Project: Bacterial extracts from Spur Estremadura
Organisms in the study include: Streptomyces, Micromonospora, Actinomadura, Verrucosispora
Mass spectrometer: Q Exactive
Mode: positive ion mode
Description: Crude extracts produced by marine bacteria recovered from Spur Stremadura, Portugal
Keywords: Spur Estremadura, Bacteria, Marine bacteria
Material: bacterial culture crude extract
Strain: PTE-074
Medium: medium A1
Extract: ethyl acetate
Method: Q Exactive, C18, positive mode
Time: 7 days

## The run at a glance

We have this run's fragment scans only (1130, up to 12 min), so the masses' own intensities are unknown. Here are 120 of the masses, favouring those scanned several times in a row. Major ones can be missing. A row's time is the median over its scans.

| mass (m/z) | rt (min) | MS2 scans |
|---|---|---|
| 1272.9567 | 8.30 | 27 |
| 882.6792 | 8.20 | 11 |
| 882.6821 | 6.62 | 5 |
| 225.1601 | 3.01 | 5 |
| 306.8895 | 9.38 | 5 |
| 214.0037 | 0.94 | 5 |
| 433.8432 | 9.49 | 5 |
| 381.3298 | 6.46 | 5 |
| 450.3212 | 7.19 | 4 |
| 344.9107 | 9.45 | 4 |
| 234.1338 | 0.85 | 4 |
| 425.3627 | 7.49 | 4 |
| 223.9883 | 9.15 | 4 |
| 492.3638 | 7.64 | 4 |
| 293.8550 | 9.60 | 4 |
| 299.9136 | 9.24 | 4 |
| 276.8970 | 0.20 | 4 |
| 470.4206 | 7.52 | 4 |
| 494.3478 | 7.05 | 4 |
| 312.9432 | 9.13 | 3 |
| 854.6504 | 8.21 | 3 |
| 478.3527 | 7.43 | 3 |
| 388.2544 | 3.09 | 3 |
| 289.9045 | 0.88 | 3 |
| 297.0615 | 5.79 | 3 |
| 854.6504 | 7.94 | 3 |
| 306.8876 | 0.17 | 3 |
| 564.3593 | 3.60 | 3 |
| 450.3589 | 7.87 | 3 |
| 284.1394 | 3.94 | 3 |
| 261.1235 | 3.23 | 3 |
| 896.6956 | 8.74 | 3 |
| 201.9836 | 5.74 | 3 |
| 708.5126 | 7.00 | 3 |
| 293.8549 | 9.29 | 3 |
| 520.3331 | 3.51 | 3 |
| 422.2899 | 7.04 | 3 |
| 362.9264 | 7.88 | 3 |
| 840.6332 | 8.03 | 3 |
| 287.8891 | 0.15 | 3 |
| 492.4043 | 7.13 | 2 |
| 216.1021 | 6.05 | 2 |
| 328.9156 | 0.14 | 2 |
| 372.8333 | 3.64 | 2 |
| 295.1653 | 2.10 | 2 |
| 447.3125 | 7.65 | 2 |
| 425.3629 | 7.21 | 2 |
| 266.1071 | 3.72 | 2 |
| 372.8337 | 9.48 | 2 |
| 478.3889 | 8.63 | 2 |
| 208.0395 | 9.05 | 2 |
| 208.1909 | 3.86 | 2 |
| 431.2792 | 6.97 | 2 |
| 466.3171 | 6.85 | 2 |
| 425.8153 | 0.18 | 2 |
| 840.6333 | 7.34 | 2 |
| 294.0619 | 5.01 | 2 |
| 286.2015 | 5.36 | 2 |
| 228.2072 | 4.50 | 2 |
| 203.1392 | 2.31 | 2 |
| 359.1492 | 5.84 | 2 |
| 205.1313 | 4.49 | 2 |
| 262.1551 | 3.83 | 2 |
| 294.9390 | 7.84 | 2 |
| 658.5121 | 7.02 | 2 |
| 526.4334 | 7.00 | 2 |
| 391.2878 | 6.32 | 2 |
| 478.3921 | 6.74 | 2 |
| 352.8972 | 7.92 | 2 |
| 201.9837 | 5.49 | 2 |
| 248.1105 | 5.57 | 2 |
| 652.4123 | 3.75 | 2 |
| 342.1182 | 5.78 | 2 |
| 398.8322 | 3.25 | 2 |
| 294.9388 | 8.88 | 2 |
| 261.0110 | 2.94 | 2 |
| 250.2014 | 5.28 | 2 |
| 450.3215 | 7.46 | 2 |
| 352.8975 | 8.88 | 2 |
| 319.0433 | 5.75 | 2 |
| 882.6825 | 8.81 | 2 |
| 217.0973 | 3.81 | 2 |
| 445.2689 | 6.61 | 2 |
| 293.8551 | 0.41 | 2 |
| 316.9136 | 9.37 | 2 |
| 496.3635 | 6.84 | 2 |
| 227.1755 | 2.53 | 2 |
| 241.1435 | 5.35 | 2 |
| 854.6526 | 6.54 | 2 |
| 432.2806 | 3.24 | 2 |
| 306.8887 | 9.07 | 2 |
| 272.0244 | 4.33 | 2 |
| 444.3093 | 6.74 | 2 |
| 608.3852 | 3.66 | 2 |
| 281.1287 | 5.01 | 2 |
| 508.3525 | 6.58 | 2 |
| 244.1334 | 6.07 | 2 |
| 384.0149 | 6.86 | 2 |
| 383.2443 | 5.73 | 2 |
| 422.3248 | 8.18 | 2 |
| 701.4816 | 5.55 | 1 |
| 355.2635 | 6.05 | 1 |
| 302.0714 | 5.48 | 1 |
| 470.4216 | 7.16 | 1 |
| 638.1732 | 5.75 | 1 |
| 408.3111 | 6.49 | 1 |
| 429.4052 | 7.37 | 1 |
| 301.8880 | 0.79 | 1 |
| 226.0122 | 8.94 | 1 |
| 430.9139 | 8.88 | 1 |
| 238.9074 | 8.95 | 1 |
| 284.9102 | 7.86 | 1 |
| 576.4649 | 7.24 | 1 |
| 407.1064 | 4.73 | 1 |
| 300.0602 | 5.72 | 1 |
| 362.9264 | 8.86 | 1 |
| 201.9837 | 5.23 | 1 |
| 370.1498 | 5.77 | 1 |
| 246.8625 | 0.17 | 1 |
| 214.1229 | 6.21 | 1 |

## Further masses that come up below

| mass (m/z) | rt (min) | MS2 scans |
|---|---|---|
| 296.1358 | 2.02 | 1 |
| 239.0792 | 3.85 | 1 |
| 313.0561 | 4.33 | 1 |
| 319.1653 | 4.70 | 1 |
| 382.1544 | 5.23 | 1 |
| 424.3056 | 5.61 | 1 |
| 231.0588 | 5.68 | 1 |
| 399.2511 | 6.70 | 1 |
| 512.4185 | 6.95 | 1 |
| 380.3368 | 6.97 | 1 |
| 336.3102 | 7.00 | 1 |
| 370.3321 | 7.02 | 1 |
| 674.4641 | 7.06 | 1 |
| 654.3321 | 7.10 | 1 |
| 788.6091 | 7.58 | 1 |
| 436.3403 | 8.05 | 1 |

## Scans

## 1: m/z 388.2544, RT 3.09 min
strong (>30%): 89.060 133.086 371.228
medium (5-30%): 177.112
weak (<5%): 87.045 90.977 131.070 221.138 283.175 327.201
Octaethylene glycol, OCCOCCOCCOCCOCCOCCOCCOCCO; C16H34O9, [M+NH4]+. No standard was run. Class: Organooxygen compounds.
Annotated peaks:
  89.060 C4H9O2+ (piece *CCOCCO)
  133.086 C6H13O3+ (piece *CCOCCOCCO)
  177.112 C8H17O4+ (piece *CCOCCOCCOCCO)
  371.228 C16H35O9+ (loss of NH3)
Structure candidates for C16H34O9 [M+NH4]+, most likely first:
  Octaethylene glycol, OCCOCCOCCOCCOCCOCCOCCOCCO (92%)
  something else (8%)

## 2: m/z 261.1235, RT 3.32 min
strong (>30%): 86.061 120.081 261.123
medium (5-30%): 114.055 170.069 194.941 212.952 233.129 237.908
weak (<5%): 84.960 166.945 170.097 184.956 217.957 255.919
Formula C14H16N2O3, ion [M+H]+. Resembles cyclo(Phe-4-Hyp) (O=C1NC(Cc2ccccc2)C(=O)N2CC(O)CC12) but not peak for peak; possibly an isomer. Could also be cyclo(-L-Phe-D-6-Hyp) (O=C1C(Cc2ccccc2)NC(=O)C2(O)CCCN12).
Annotated peaks:
  114.055 C5H8NO2+
  120.081 C8H10N+
  233.129 C13H17N2O2+ (loss of CO)
  261.123 C14H17N2O3+ precursor

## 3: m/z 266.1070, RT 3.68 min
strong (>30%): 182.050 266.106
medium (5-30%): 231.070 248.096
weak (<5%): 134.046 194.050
[M+H]+ of C11H15N5OS, probably CSc1nc(NCC=C(C)CO)c2[nH]cnc2n1.
Annotated peaks:
  182.050 C6H8N5S+ (piece *Nc1nc(SC)nc2nc[nH]c12)
  231.070 C11H11N4S+ (loss of H2O + NH3)
  248.096 C11H14N5S+ (loss of H2O)
  266.106 C11H16N5OS+ precursor
Structure candidates for C11H15N5OS [M+H]+, most likely first:
  CSc1nc(NCC=C(C)CO)c2[nH]cnc2n1 (80%)
  something else (20%)

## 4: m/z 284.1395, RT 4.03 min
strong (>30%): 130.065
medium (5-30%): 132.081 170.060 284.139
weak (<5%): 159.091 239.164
Neutral formula C16H17N3O2 ([M+H]+); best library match cyclo(L-Trp-L-Pro), SMILES O=C1NC(Cc2c[nH]c3ccccc23)C(=O)N2CCCC12.
Annotated peaks:
  130.065 C9H8N+ indolylmethyl (quinolinium)
  132.081 C9H10N+ (piece *Cc1c[nH]c2ccccc12)
  159.091 C10H11N2+ tryptophan immonium
  170.060 C11H8NO+
  284.139 C16H18N3O2+ precursor

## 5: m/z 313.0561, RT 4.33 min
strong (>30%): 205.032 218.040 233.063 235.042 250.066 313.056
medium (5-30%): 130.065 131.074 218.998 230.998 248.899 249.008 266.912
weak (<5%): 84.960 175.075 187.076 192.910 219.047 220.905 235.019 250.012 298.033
[M+H]+ of C14H16O4S2; a weak lead is COC(=O)c1cc2ccc(C(C)(C)S(C)(=O)=O)cc2s1 or something close to it.
Annotated peaks:
  205.032 C11H9O2S+
  218.040 C12H10O2S+•
  219.047 C12H11O2S+ (loss of C2H6O2S)
  233.063 C13H13O2S+ (loss of CH4O2S)
  235.042 C12H11O3S+ (loss of C2H6OS)
  250.066 C13H14O3S+•
  313.056 C14H17O4S2+ precursor

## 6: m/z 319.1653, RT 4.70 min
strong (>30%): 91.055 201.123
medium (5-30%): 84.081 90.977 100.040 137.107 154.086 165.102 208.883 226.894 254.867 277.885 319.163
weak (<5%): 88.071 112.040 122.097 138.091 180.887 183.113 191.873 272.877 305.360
Tentatively Terragine B, O=C(Cc1ccccc1)N(O)CCCCCN1C(=O)CCC1=O (C17H22N2O4, [M+H]+).
Annotated peaks:
  84.081 C5H10N+
  91.055 C7H7+
  100.040 C4H6NO2+
  112.040 C5H6NO2+
  122.097 C8H12N+
  137.107 C8H13N2+
  154.086 C8H12NO2+
  165.102 C9H13N2O+
  183.113 C9H15N2O2+
  201.123 C9H17N2O3+
  319.163 C17H23N2O4+ precursor
Structure candidates for C17H22N2O4 [M+H]+, most likely first:
  Terragine B, O=C(Cc1ccccc1)N(O)CCCCCN1C(=O)CCC1=O (63%)
  something else (37%)

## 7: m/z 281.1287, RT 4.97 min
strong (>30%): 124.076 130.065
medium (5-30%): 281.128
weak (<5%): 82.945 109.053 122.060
[M+H]+ of C17H16N2O2, probably N-(4-hydroxyphenyl)-2-(1H-indol-3-yl)-N-methylacetamide, CN(C(=O)Cc1c[nH]c2ccccc12)c1ccc(O)cc1. Class: Indoles and derivatives.
Annotated peaks:
  124.076 C7H10NO+ (piece *N(C)c1ccc(O)cc1)
  130.065 C9H8N+ indolylmethyl (quinolinium)
  281.128 C17H17N2O2+ precursor
Structure candidates for C17H16N2O2 [M+H]+, most likely first:
  N-(4-hydroxyphenyl)-2-(1H-indol-3-yl)-N-methylacetamide, CN(C(=O)Cc1c[nH]c2ccccc12)c1ccc(O)cc1 (77%)
  something else (23%)

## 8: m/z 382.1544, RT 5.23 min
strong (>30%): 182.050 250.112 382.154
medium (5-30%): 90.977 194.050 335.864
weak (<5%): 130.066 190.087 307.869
[M+H]+ of C16H23N5O4S, probably CSc1nc(NCC=C(C)C)c2ncn(C3OC(CO)C(O)C3O)c2n1. Class: Purine nucleosides.
Annotated peaks:
  182.050 C6H8N5S+
  194.050 C7H8N5S+
  250.112 C11H16N5S+ (piece *n1cnc2c(NCC=C(C)C)nc(SC)nc21)
  382.154 C16H24N5O4S+ precursor
Structure candidates for C16H23N5O4S [M+H]+, most likely first:
  CSc1nc(NCC=C(C)C)c2ncn(C3OC(CO)C(O)C3O)c2n1 (76%)
  something else (24%)

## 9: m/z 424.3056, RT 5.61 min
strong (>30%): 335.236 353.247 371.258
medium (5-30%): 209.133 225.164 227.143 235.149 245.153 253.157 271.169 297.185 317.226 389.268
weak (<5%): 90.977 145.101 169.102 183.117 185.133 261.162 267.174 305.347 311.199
Tentatively 7-Ketodeoxycholic acid, CC(CCC(=O)O)C1CCC2C3C(=O)CC4CC(O)CCC4(C)C3CC(O)C12C (C24H38O5, [M+NH4]+).
Annotated peaks:
  145.101 C11H13+
  209.133 C16H17+
  225.164 C17H21+
  227.143 C16H19O+
  335.236 C24H31O+
  353.247 C24H33O2+
  371.258 C24H35O3+ (loss of 2 H2O + NH3)
  389.268 C24H37O4+ (loss of H2O + NH3)
Structure candidates for C24H38O5 [M+NH4]+, most likely first:
  7-Ketodeoxycholic acid, CC(CCC(=O)O)C1CCC2C3C(=O)CC4CC(O)CCC4(C)C3CC(O)C12C (65%)
  something else (35%)

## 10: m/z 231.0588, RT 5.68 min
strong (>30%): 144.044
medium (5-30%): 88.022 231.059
Tentatively 3-(4,5-dihydro-1,3-thiazole-2-carbonyl)-1H-indole, O=C(C1=NCCS1)c1c[nH]c2ccccc12 (C12H10N2OS, [M+H]+). Class: Indoles and derivatives.
Annotated peaks:
  88.022 C3H6NS+
  144.044 C9H6NO+ (loss of C3H5NS)
  231.059 C12H11N2OS+ precursor
Structure candidates for C12H10N2OS [M+H]+, most likely first:
  3-(4,5-dihydro-1,3-thiazole-2-carbonyl)-1H-indole, O=C(C1=NCCS1)c1c[nH]c2ccccc12 (56%)
  something else (44%)

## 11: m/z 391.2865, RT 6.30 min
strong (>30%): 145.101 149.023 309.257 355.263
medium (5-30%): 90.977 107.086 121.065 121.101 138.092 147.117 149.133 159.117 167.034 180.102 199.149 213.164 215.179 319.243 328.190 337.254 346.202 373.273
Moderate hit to 12-Ketolithocholic acid, C12CCC3C(CC(=O)C4(C)C(C(C)CCC(=O)O)CCC34)C1(C)CCC(O)C2; C24H38O4 as [M+H]+. The formula is firmer than the structure.
Annotated peaks:
  107.086 C8H11+
  121.101 C9H13+
  145.101 C11H13+
  147.117 C11H15+
  149.023 C8H5O3+
  149.133 C11H17+
  159.117 C12H15+
  167.034 C8H7O4+
  199.149 C15H19+
  213.164 C16H21+
  215.179 C16H23+
  309.257 C23H33+
  319.243 C24H31+
  337.254 C24H33O+ (loss of 3 H2O)
  355.263 C24H35O2+ (loss of 2 H2O)
  373.273 C24H37O3+ (loss of H2O)

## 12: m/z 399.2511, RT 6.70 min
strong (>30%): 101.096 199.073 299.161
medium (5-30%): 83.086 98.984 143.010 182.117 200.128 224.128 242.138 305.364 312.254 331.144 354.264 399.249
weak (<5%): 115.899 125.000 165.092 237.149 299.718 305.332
Tri(butoxyethyl)phosphate, CCCCOCCOP(=O)(OCCOCCCC)OCCOCCCC; C18H39O7P, [M+H]+. No standard was run.
Annotated peaks:
  83.086 C6H11+
  98.984 H4O4P+
  101.096 C6H13O+ (piece *CCOCCCC)
  125.000 C2H6O4P+
  143.010 C2H8O5P+
  199.073 C6H16O5P+
  299.161 C12H28O6P+ (piece *OP(=O)(OCCOCCCC)OCCOCCCC)
  399.249 C18H40O7P+ precursor
Structure candidates for C18H39O7P [M+H]+, most likely first:
  Tri(butoxyethyl)phosphate, CCCCOCCOP(=O)(OCCOCCCC)OCCOCCCC (91%)
  something else (9%)

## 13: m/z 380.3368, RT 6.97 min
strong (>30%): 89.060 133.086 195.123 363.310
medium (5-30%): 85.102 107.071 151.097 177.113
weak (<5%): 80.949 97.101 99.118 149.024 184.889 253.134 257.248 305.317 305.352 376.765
[M+NH4]+ of C20H42O5; probably 3,6,9,12-Tetraoxatetracosan-1-ol, CCCCCCCCCCCCOCCOCCOCCOCCO or a near isomer. Class: Organooxygen compounds.
Annotated peaks:
  85.102 C6H13+
  107.071 C4H11O3+
  151.097 C6H15O4+
  195.123 C8H19O5+
  363.310 C20H43O5+ (loss of NH3)

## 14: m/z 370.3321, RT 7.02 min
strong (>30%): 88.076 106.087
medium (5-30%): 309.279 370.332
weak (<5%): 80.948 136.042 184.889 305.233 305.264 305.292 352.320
Probably FA 18:1 amide of diethanolamine, C22H43NO3, as [M+H]+.
Annotated peaks:
  88.076 C4H10NO+
  106.087 C4H12NO2+
  309.279 C20H37O2+ (loss of C2H7NO)
  352.320 C22H42NO2+ (loss of H2O)
  370.332 C22H44NO3+ precursor

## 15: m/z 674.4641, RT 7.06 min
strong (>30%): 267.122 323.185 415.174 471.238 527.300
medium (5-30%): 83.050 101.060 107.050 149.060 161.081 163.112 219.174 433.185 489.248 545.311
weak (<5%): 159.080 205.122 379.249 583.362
[M+NH4]+ of C39H60O8, probably CC(C)(C)c1cc(CCC(=O)OCC(CO)(CO)COC(=O)CCc2cc(C(C)(C)C)c(O)c(C(C)(C)C)c2)cc(C(C)(C)C)c1O.
Annotated peaks:
  83.050 C5H7O+
  101.060 C5H9O2+
  107.050 C7H7O+ hydroxybenzyl
  149.060 C9H9O2+
  161.081 C7H13O4+
  163.112 C11H15O+
  219.174 C15H23O+ (piece *Cc1cc(C(C)(C)C)c(O)c(C(C)(C)C)c1)
  267.122 C14H19O5+
  323.185 C18H27O5+
  433.185 C23H29O8+
  489.248 C27H37O8+
  545.311 C31H45O8+
Structure candidates for C39H60O8 [M+NH4]+, most likely first:
  CC(C)(C)c1cc(CCC(=O)OCC(CO)(CO)COC(=O)CCc2cc(C(C)(C)C)c(O)c(C(C)(C)C)c2)cc(C(C)(C)C)c1O (77%)
  something else (23%)

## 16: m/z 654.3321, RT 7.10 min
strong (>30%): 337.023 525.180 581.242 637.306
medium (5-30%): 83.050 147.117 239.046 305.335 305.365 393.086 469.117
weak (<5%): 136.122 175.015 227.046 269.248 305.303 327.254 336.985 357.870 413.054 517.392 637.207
Tentatively CC(C)(C)c1ccc(OP2(=O)OCC3(CO2)COP(=O)(Oc2ccc(C(C)(C)C)cc2C(C)(C)C)OC3)c(C(C)(C)C)c1 (C33H50O8P2, [M+NH4]+). Class: Organic phosphoric acids and derivatives.
Annotated peaks:
  83.050 C5H7O+
  147.117 C11H15+
  239.046 C4H17O7P2+
  337.023 C11H15O8P2+
  393.086 C15H23O8P2+
  413.054 C17H19O8P2+
  469.117 C21H27O8P2+
  525.180 C25H35O8P2+
  581.242 C29H43O8P2+ (loss of C4H11N)
  637.306 C33H51O8P2+ (loss of NH3)
Structure candidates for C33H50O8P2 [M+NH4]+, most likely first:
  CC(C)(C)c1ccc(OP2(=O)OCC3(CO2)COP(=O)(Oc2ccc(C(C)(C)C)cc2C(C)(C)C)OC3)c(C(C)(C)C)c1 (66%)
  something else (34%)

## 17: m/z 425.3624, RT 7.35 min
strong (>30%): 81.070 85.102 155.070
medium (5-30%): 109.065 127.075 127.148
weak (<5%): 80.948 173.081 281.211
[M+H]+ of C26H48O4, probably DINCH, CC(C)CCCCCCOC(=O)C1CCCCC1C(=O)OCCCCCCC(C)C.
Annotated peaks:
  81.070 C6H9+
  85.102 C6H13+ (piece *CCCC(C)C)
  109.065 C7H9O+
  127.075 C7H11O2+
  127.148 C9H19+ (piece *CCCCCCC(C)C)
  155.070 C8H11O3+
  173.081 C8H13O4+
Structure candidates for C26H48O4 [M+H]+, most likely first:
  DINCH, CC(C)CCCCCCOC(=O)C1CCCCC1C(=O)OCCCCCCC(C)C (82%)
  dinonyl cyclohexane-1,2-dicarboxylate, CCCCCCCCCOC(=O)C1CCCCC1C(=O)OCCCCCCCCC (4%)
  something else (14%)

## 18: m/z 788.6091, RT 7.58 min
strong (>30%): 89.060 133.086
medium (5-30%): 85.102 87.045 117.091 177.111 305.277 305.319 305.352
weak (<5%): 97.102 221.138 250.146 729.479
[M+NH4]+ of C40H82O13; a weak lead is CCCCCCCCCCCCCCCCOCCOCCOCCOCCOCCOCCOCCOCCOCCOCCOCCOCCO or something close to it. Class: Organooxygen compounds.
Annotated peaks:
  85.102 C6H13+
  87.045 C4H7O2+
  89.060 C4H9O2+
  97.102 C7H13+
  117.091 C6H13O2+
  133.086 C6H13O3+
Structure candidates for C40H82O13 [M+NH4]+, most likely first:
  CCCCCCCCCCCCCCCCOCCOCCOCCOCCOCCOCCOCCOCCOCCOCCOCCOCCO (38%)
  CCCCCCCCC(CCCCCC)COCCOCCOCCOCCOCCOCCOCCOCCOCCOCCOCCOCCO (5%)
  CCCCCCCCCCCCC(CC)COCCOCCOCCOCCOCCOCCOCCOCCOCCOCCOCCOCCO (4%)
  something else (53%)

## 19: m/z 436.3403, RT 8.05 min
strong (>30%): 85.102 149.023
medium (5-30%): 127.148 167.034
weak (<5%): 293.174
[M+NH4]+ of C26H42O4; probably Diisononyl phthalate, CC(C)CCCCCCOC(=O)c1ccccc1C(=O)OCCCCCCC(C)C or a near isomer.
Annotated peaks:
  85.102 C6H13+
  127.148 C9H19+
  149.023 C8H5O3+
  167.034 C8H7O4+
  293.174 C17H25O4+

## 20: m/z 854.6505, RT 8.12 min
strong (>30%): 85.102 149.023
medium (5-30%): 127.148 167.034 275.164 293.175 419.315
[2M+NH4]+ of C26H42O4; a weak lead is Diisononyl phthalate, CC(C)CCCCCCOC(=O)c1ccccc1C(=O)OCCCCCCC(C)C or something close to it. This ion alone may not settle the call.
Annotated peaks:
  85.102 C6H13+
  127.148 C9H19+
  149.023 C8H5O3+
  167.034 C8H7O4+
  275.164 C17H23O3+
  293.175 C17H25O4+
  419.315 C26H43O4+

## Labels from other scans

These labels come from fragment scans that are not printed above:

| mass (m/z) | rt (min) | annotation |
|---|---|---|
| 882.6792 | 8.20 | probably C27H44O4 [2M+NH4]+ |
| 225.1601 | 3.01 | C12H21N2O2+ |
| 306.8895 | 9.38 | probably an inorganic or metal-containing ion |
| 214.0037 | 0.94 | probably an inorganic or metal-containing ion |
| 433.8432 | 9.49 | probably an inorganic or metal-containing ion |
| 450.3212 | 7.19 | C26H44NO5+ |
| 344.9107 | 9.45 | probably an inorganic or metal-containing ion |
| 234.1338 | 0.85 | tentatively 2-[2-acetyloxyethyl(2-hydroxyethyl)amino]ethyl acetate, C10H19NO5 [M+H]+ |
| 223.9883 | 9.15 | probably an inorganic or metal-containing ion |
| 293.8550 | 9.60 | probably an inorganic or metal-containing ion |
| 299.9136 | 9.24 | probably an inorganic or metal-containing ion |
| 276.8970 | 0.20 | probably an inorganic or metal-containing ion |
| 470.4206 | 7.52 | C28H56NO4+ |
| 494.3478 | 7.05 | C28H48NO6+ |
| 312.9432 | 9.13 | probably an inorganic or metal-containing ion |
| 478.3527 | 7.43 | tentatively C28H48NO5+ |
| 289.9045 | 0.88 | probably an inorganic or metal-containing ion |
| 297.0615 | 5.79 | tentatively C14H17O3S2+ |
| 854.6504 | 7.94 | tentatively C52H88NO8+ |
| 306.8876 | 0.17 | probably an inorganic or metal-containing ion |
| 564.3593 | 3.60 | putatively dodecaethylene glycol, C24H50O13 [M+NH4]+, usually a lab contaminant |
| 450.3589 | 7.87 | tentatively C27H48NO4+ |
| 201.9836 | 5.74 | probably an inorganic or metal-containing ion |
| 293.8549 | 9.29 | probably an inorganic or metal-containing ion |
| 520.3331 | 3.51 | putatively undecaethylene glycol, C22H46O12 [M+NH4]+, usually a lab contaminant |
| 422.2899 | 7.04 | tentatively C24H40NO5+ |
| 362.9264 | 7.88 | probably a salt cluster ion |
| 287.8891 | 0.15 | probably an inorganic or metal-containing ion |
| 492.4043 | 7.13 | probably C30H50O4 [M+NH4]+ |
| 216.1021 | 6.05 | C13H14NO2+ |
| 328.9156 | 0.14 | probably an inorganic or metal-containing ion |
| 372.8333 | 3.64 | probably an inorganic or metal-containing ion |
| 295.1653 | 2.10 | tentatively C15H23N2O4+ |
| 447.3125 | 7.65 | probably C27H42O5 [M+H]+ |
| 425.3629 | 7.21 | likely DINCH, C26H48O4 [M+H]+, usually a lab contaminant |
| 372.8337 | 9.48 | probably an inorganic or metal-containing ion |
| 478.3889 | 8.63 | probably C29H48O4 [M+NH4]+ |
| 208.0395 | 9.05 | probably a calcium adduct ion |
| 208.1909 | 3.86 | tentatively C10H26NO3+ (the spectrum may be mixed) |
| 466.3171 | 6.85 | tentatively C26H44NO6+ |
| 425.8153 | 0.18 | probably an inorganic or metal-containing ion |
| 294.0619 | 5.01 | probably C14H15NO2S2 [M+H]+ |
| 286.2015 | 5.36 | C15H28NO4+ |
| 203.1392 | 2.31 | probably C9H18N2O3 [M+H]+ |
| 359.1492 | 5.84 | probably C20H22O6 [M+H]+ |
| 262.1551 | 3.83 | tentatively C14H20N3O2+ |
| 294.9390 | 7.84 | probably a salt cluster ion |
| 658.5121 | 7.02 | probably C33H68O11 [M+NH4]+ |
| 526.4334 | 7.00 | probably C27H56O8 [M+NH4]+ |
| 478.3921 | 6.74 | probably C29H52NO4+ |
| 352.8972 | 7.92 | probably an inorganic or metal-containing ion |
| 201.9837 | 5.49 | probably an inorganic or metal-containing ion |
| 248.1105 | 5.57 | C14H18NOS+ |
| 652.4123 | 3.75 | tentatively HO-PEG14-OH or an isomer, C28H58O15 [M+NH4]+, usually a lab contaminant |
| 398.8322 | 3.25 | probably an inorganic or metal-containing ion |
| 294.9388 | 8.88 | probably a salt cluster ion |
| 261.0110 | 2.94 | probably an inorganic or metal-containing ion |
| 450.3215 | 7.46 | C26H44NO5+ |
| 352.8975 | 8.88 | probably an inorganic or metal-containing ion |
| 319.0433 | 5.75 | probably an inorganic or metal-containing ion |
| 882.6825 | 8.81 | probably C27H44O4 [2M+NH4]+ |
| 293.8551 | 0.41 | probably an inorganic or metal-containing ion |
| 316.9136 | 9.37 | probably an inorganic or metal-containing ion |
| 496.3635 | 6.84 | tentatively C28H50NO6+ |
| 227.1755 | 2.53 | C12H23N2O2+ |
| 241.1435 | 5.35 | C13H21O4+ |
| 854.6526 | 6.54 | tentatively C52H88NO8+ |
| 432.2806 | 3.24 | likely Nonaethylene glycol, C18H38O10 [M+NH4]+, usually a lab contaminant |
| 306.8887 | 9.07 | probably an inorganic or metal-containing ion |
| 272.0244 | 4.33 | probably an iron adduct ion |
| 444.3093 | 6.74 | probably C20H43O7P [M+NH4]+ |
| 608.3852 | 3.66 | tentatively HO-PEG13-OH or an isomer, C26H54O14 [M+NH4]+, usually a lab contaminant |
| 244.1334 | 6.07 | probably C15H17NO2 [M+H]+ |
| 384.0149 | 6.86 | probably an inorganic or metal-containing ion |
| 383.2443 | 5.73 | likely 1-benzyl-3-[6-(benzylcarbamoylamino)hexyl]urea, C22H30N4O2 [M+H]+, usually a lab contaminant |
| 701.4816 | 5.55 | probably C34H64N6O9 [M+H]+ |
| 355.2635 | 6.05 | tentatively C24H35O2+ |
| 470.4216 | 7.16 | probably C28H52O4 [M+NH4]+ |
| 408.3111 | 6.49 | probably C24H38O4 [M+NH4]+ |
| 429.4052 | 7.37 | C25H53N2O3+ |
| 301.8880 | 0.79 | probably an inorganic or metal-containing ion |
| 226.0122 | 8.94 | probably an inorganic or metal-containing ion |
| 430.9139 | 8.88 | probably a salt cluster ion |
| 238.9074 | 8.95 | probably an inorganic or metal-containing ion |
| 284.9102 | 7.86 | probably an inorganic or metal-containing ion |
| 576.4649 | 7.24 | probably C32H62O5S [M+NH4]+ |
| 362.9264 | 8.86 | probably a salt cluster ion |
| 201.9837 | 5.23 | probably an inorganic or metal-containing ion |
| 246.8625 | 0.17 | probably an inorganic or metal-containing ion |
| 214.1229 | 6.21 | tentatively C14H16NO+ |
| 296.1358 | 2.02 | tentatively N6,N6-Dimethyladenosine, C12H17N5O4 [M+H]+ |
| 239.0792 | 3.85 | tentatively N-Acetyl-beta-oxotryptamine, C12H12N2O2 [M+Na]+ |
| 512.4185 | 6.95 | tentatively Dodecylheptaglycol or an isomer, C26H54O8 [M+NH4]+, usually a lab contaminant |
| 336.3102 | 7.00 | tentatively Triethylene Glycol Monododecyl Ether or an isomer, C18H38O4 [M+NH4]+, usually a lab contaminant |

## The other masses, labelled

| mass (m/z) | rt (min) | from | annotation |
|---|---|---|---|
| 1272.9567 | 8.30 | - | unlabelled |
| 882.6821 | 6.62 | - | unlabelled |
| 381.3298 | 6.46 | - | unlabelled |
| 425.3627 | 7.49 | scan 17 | likely DINCH, C26H48O4 [M+H]+, usually a lab contaminant |
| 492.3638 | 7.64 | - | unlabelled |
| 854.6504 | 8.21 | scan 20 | tentatively Diisononyl phthalate or an isomer, C26H42O4 [2M+NH4]+, usually a lab contaminant |
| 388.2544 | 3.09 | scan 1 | Octaethylene glycol, C16H34O9 [M+NH4]+, usually a lab contaminant |
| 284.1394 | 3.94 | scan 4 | putatively cyclo(L-Trp-L-Pro), C16H17N3O2 [M+H]+ |
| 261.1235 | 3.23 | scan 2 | tentatively cyclo(Phe-4-Hyp) or an isomer, C14H16N2O3 [M+H]+ |
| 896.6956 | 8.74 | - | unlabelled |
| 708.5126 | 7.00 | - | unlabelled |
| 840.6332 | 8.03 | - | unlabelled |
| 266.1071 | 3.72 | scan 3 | likely CSc1nc(NCC=C(C)CO)c2[nH]cnc2n1, C11H15N5OS [M+H]+ |
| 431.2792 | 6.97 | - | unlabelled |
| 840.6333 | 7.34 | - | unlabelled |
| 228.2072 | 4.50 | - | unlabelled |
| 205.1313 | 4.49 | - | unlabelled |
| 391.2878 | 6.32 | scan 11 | tentatively 12-Ketolithocholic acid or an isomer, C24H38O4 [M+H]+ |
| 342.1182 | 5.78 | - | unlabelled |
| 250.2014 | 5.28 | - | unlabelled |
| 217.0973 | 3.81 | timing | probably [M+H]+ of the molecule that gives 239.0792 (tentatively N-Acetyl-beta-oxotryptamine) |
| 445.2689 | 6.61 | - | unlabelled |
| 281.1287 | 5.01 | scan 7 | likely N-(4-hydroxyphenyl)-2-(1H-indol-3-yl)-N-methylacetamide, C17H16N2O2 [M+H]+ |
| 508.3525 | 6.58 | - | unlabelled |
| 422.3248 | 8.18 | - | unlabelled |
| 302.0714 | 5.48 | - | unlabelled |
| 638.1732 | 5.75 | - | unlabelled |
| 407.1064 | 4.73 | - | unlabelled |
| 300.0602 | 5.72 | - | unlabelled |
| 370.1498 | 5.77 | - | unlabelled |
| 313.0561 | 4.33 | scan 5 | tentatively COC(=O)c1cc2ccc(C(C)(C)S(C)(=O)=O)cc2s1 or an isomer, C14H16O4S2 [M+H]+ |
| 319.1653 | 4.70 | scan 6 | tentatively Terragine B, C17H22N2O4 [M+H]+ |
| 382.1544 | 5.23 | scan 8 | likely CSc1nc(NCC=C(C)C)c2ncn(C3OC(CO)C(O)C3O)c2n1, C16H23N5O4S [M+H]+ |
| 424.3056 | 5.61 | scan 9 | tentatively 7-Ketodeoxycholic acid, C24H38O5 [M+NH4]+ |
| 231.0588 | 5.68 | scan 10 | tentatively 3-(4,5-dihydro-1,3-thiazole-2-carbonyl)-1H-indole, C12H10N2OS [M+H]+ |
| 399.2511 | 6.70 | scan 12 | Tri(butoxyethyl)phosphate, C18H39O7P [M+H]+, usually a lab contaminant |
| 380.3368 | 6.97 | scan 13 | likely 3,6,9,12-Tetraoxatetracosan-1-ol or an isomer, C20H42O5 [M+NH4]+, usually a lab contaminant |
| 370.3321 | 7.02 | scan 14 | likely FA 18:1 amide of diethanolamine, C22H43NO3 [M+H]+, usually a lab contaminant |
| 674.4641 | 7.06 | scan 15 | likely CC(C)(C)c1cc(CCC(=O)OCC(CO)(CO)COC(=O)CCc2cc(C(C)(C)C)c(O)c(C(C)(C)C)c2)cc(C(C)(C)C)c1O, C39H60O8 [M+NH4]+, usually a lab contaminant |
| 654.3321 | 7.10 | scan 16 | tentatively CC(C)(C)c1ccc(OP2(=O)OCC3(CO2)COP(=O)(Oc2ccc(C(C)(C)C)cc2C(C)(C)C)OC3)c(C(C)(C)C)c1, C33H50O8P2 [M+NH4]+, usually a lab contaminant |
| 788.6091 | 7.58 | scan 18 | tentatively CCCCCCCCCCCCCCCCOCCOCCOCCOCCOCCOCCOCCOCCOCCOCCOCCOCCO or an isomer, C40H82O13 [M+NH4]+, usually a lab contaminant |
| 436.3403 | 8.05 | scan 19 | likely Diisononyl phthalate or an isomer, C26H42O4 [M+NH4]+, usually a lab contaminant |

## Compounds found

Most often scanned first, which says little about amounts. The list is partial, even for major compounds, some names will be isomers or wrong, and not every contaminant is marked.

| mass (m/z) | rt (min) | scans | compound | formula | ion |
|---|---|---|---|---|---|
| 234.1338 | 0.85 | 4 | tentatively 2-[2-acetyloxyethyl(2-hydroxyethyl)amino]ethyl acetate | C10H19NO5 | [M+H]+ |
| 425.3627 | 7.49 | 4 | likely DINCH, usually a lab contaminant | C26H48O4 | [M+H]+ |
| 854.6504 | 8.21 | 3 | tentatively Diisononyl phthalate or an isomer, usually a lab contaminant | C26H42O4 | [2M+NH4]+ |
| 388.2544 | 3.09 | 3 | Octaethylene glycol, usually a lab contaminant | C16H34O9 | [M+NH4]+ |
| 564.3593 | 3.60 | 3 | putatively dodecaethylene glycol, usually a lab contaminant | C24H50O13 | [M+NH4]+ |
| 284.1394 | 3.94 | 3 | putatively cyclo(L-Trp-L-Pro) | C16H17N3O2 | [M+H]+ |
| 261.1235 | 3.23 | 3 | tentatively cyclo(Phe-4-Hyp) or an isomer | C14H16N2O3 | [M+H]+ |
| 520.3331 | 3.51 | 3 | putatively undecaethylene glycol, usually a lab contaminant | C22H46O12 | [M+NH4]+ |
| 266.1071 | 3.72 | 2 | likely CSc1nc(NCC=C(C)CO)c2[nH]cnc2n1 | C11H15N5OS | [M+H]+ |
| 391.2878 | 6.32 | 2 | tentatively 12-Ketolithocholic acid or an isomer | C24H38O4 | [M+H]+ |
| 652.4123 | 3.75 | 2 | tentatively HO-PEG14-OH or an isomer, usually a lab contaminant | C28H58O15 | [M+NH4]+ |
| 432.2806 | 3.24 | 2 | likely Nonaethylene glycol, usually a lab contaminant | C18H38O10 | [M+NH4]+ |
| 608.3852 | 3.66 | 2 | tentatively HO-PEG13-OH or an isomer, usually a lab contaminant | C26H54O14 | [M+NH4]+ |
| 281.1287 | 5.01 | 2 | likely N-(4-hydroxyphenyl)-2-(1H-indol-3-yl)-N-methylacetamide | C17H16N2O2 | [M+H]+ |
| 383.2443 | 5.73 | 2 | likely 1-benzyl-3-[6-(benzylcarbamoylamino)hexyl]urea, usually a lab contaminant | C22H30N4O2 | [M+H]+ |
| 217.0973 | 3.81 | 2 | tentatively N-Acetyl-beta-oxotryptamine | C12H12N2O2 | probably [M+H]+ |
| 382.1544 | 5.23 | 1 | likely CSc1nc(NCC=C(C)C)c2ncn(C3OC(CO)C(O)C3O)c2n1 | C16H23N5O4S | [M+H]+ |
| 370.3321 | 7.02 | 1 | likely FA 18:1 amide of diethanolamine, usually a lab contaminant | C22H43NO3 | [M+H]+ |
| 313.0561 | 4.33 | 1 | tentatively COC(=O)c1cc2ccc(C(C)(C)S(C)(=O)=O)cc2s1 or an isomer | C14H16O4S2 | [M+H]+ |
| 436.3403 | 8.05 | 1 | likely Diisononyl phthalate or an isomer, usually a lab contaminant | C26H42O4 | [M+NH4]+ |
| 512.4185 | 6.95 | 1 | tentatively Dodecylheptaglycol or an isomer, usually a lab contaminant | C26H54O8 | [M+NH4]+ |
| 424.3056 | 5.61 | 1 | tentatively 7-Ketodeoxycholic acid | C24H38O5 | [M+NH4]+ |
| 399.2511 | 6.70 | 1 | Tri(butoxyethyl)phosphate, usually a lab contaminant | C18H39O7P | [M+H]+ |
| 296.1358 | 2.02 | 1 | tentatively N6,N6-Dimethyladenosine | C12H17N5O4 | [M+H]+ |
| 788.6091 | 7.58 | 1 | tentatively CCCCCCCCCCCCCCCCOCCOCCOCCOCCOCCOCCOCCOCCOCCOCCOCCOCCO or an isomer, usually a lab contaminant | C40H82O13 | [M+NH4]+ |
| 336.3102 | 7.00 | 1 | tentatively Triethylene Glycol Monododecyl Ether or an isomer, usually a lab contaminant | C18H38O4 | [M+NH4]+ |
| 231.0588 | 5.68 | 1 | tentatively 3-(4,5-dihydro-1,3-thiazole-2-carbonyl)-1H-indole | C12H10N2OS | [M+H]+ |
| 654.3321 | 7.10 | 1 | tentatively CC(C)(C)c1ccc(OP2(=O)OCC3(CO2)COP(=O)(Oc2ccc(C(C)(C)C)cc2C(C)(C)C)OC3)c(C(C)(C)C)c1, usually a lab contaminant | C33H50O8P2 | [M+NH4]+ |
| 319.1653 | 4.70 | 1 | tentatively Terragine B | C17H22N2O4 | [M+H]+ |
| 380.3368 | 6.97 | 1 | likely 3,6,9,12-Tetraoxatetracosan-1-ol or an isomer, usually a lab contaminant | C20H42O5 | [M+NH4]+ |
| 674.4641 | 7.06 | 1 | likely CC(C)(C)c1cc(CCC(=O)OCC(CO)(CO)COC(=O)CCc2cc(C(C)(C)C)c(O)c(C(C)(C)C)c2)cc(C(C)(C)C)c1O, usually a lab contaminant | C39H60O8 | [M+NH4]+ |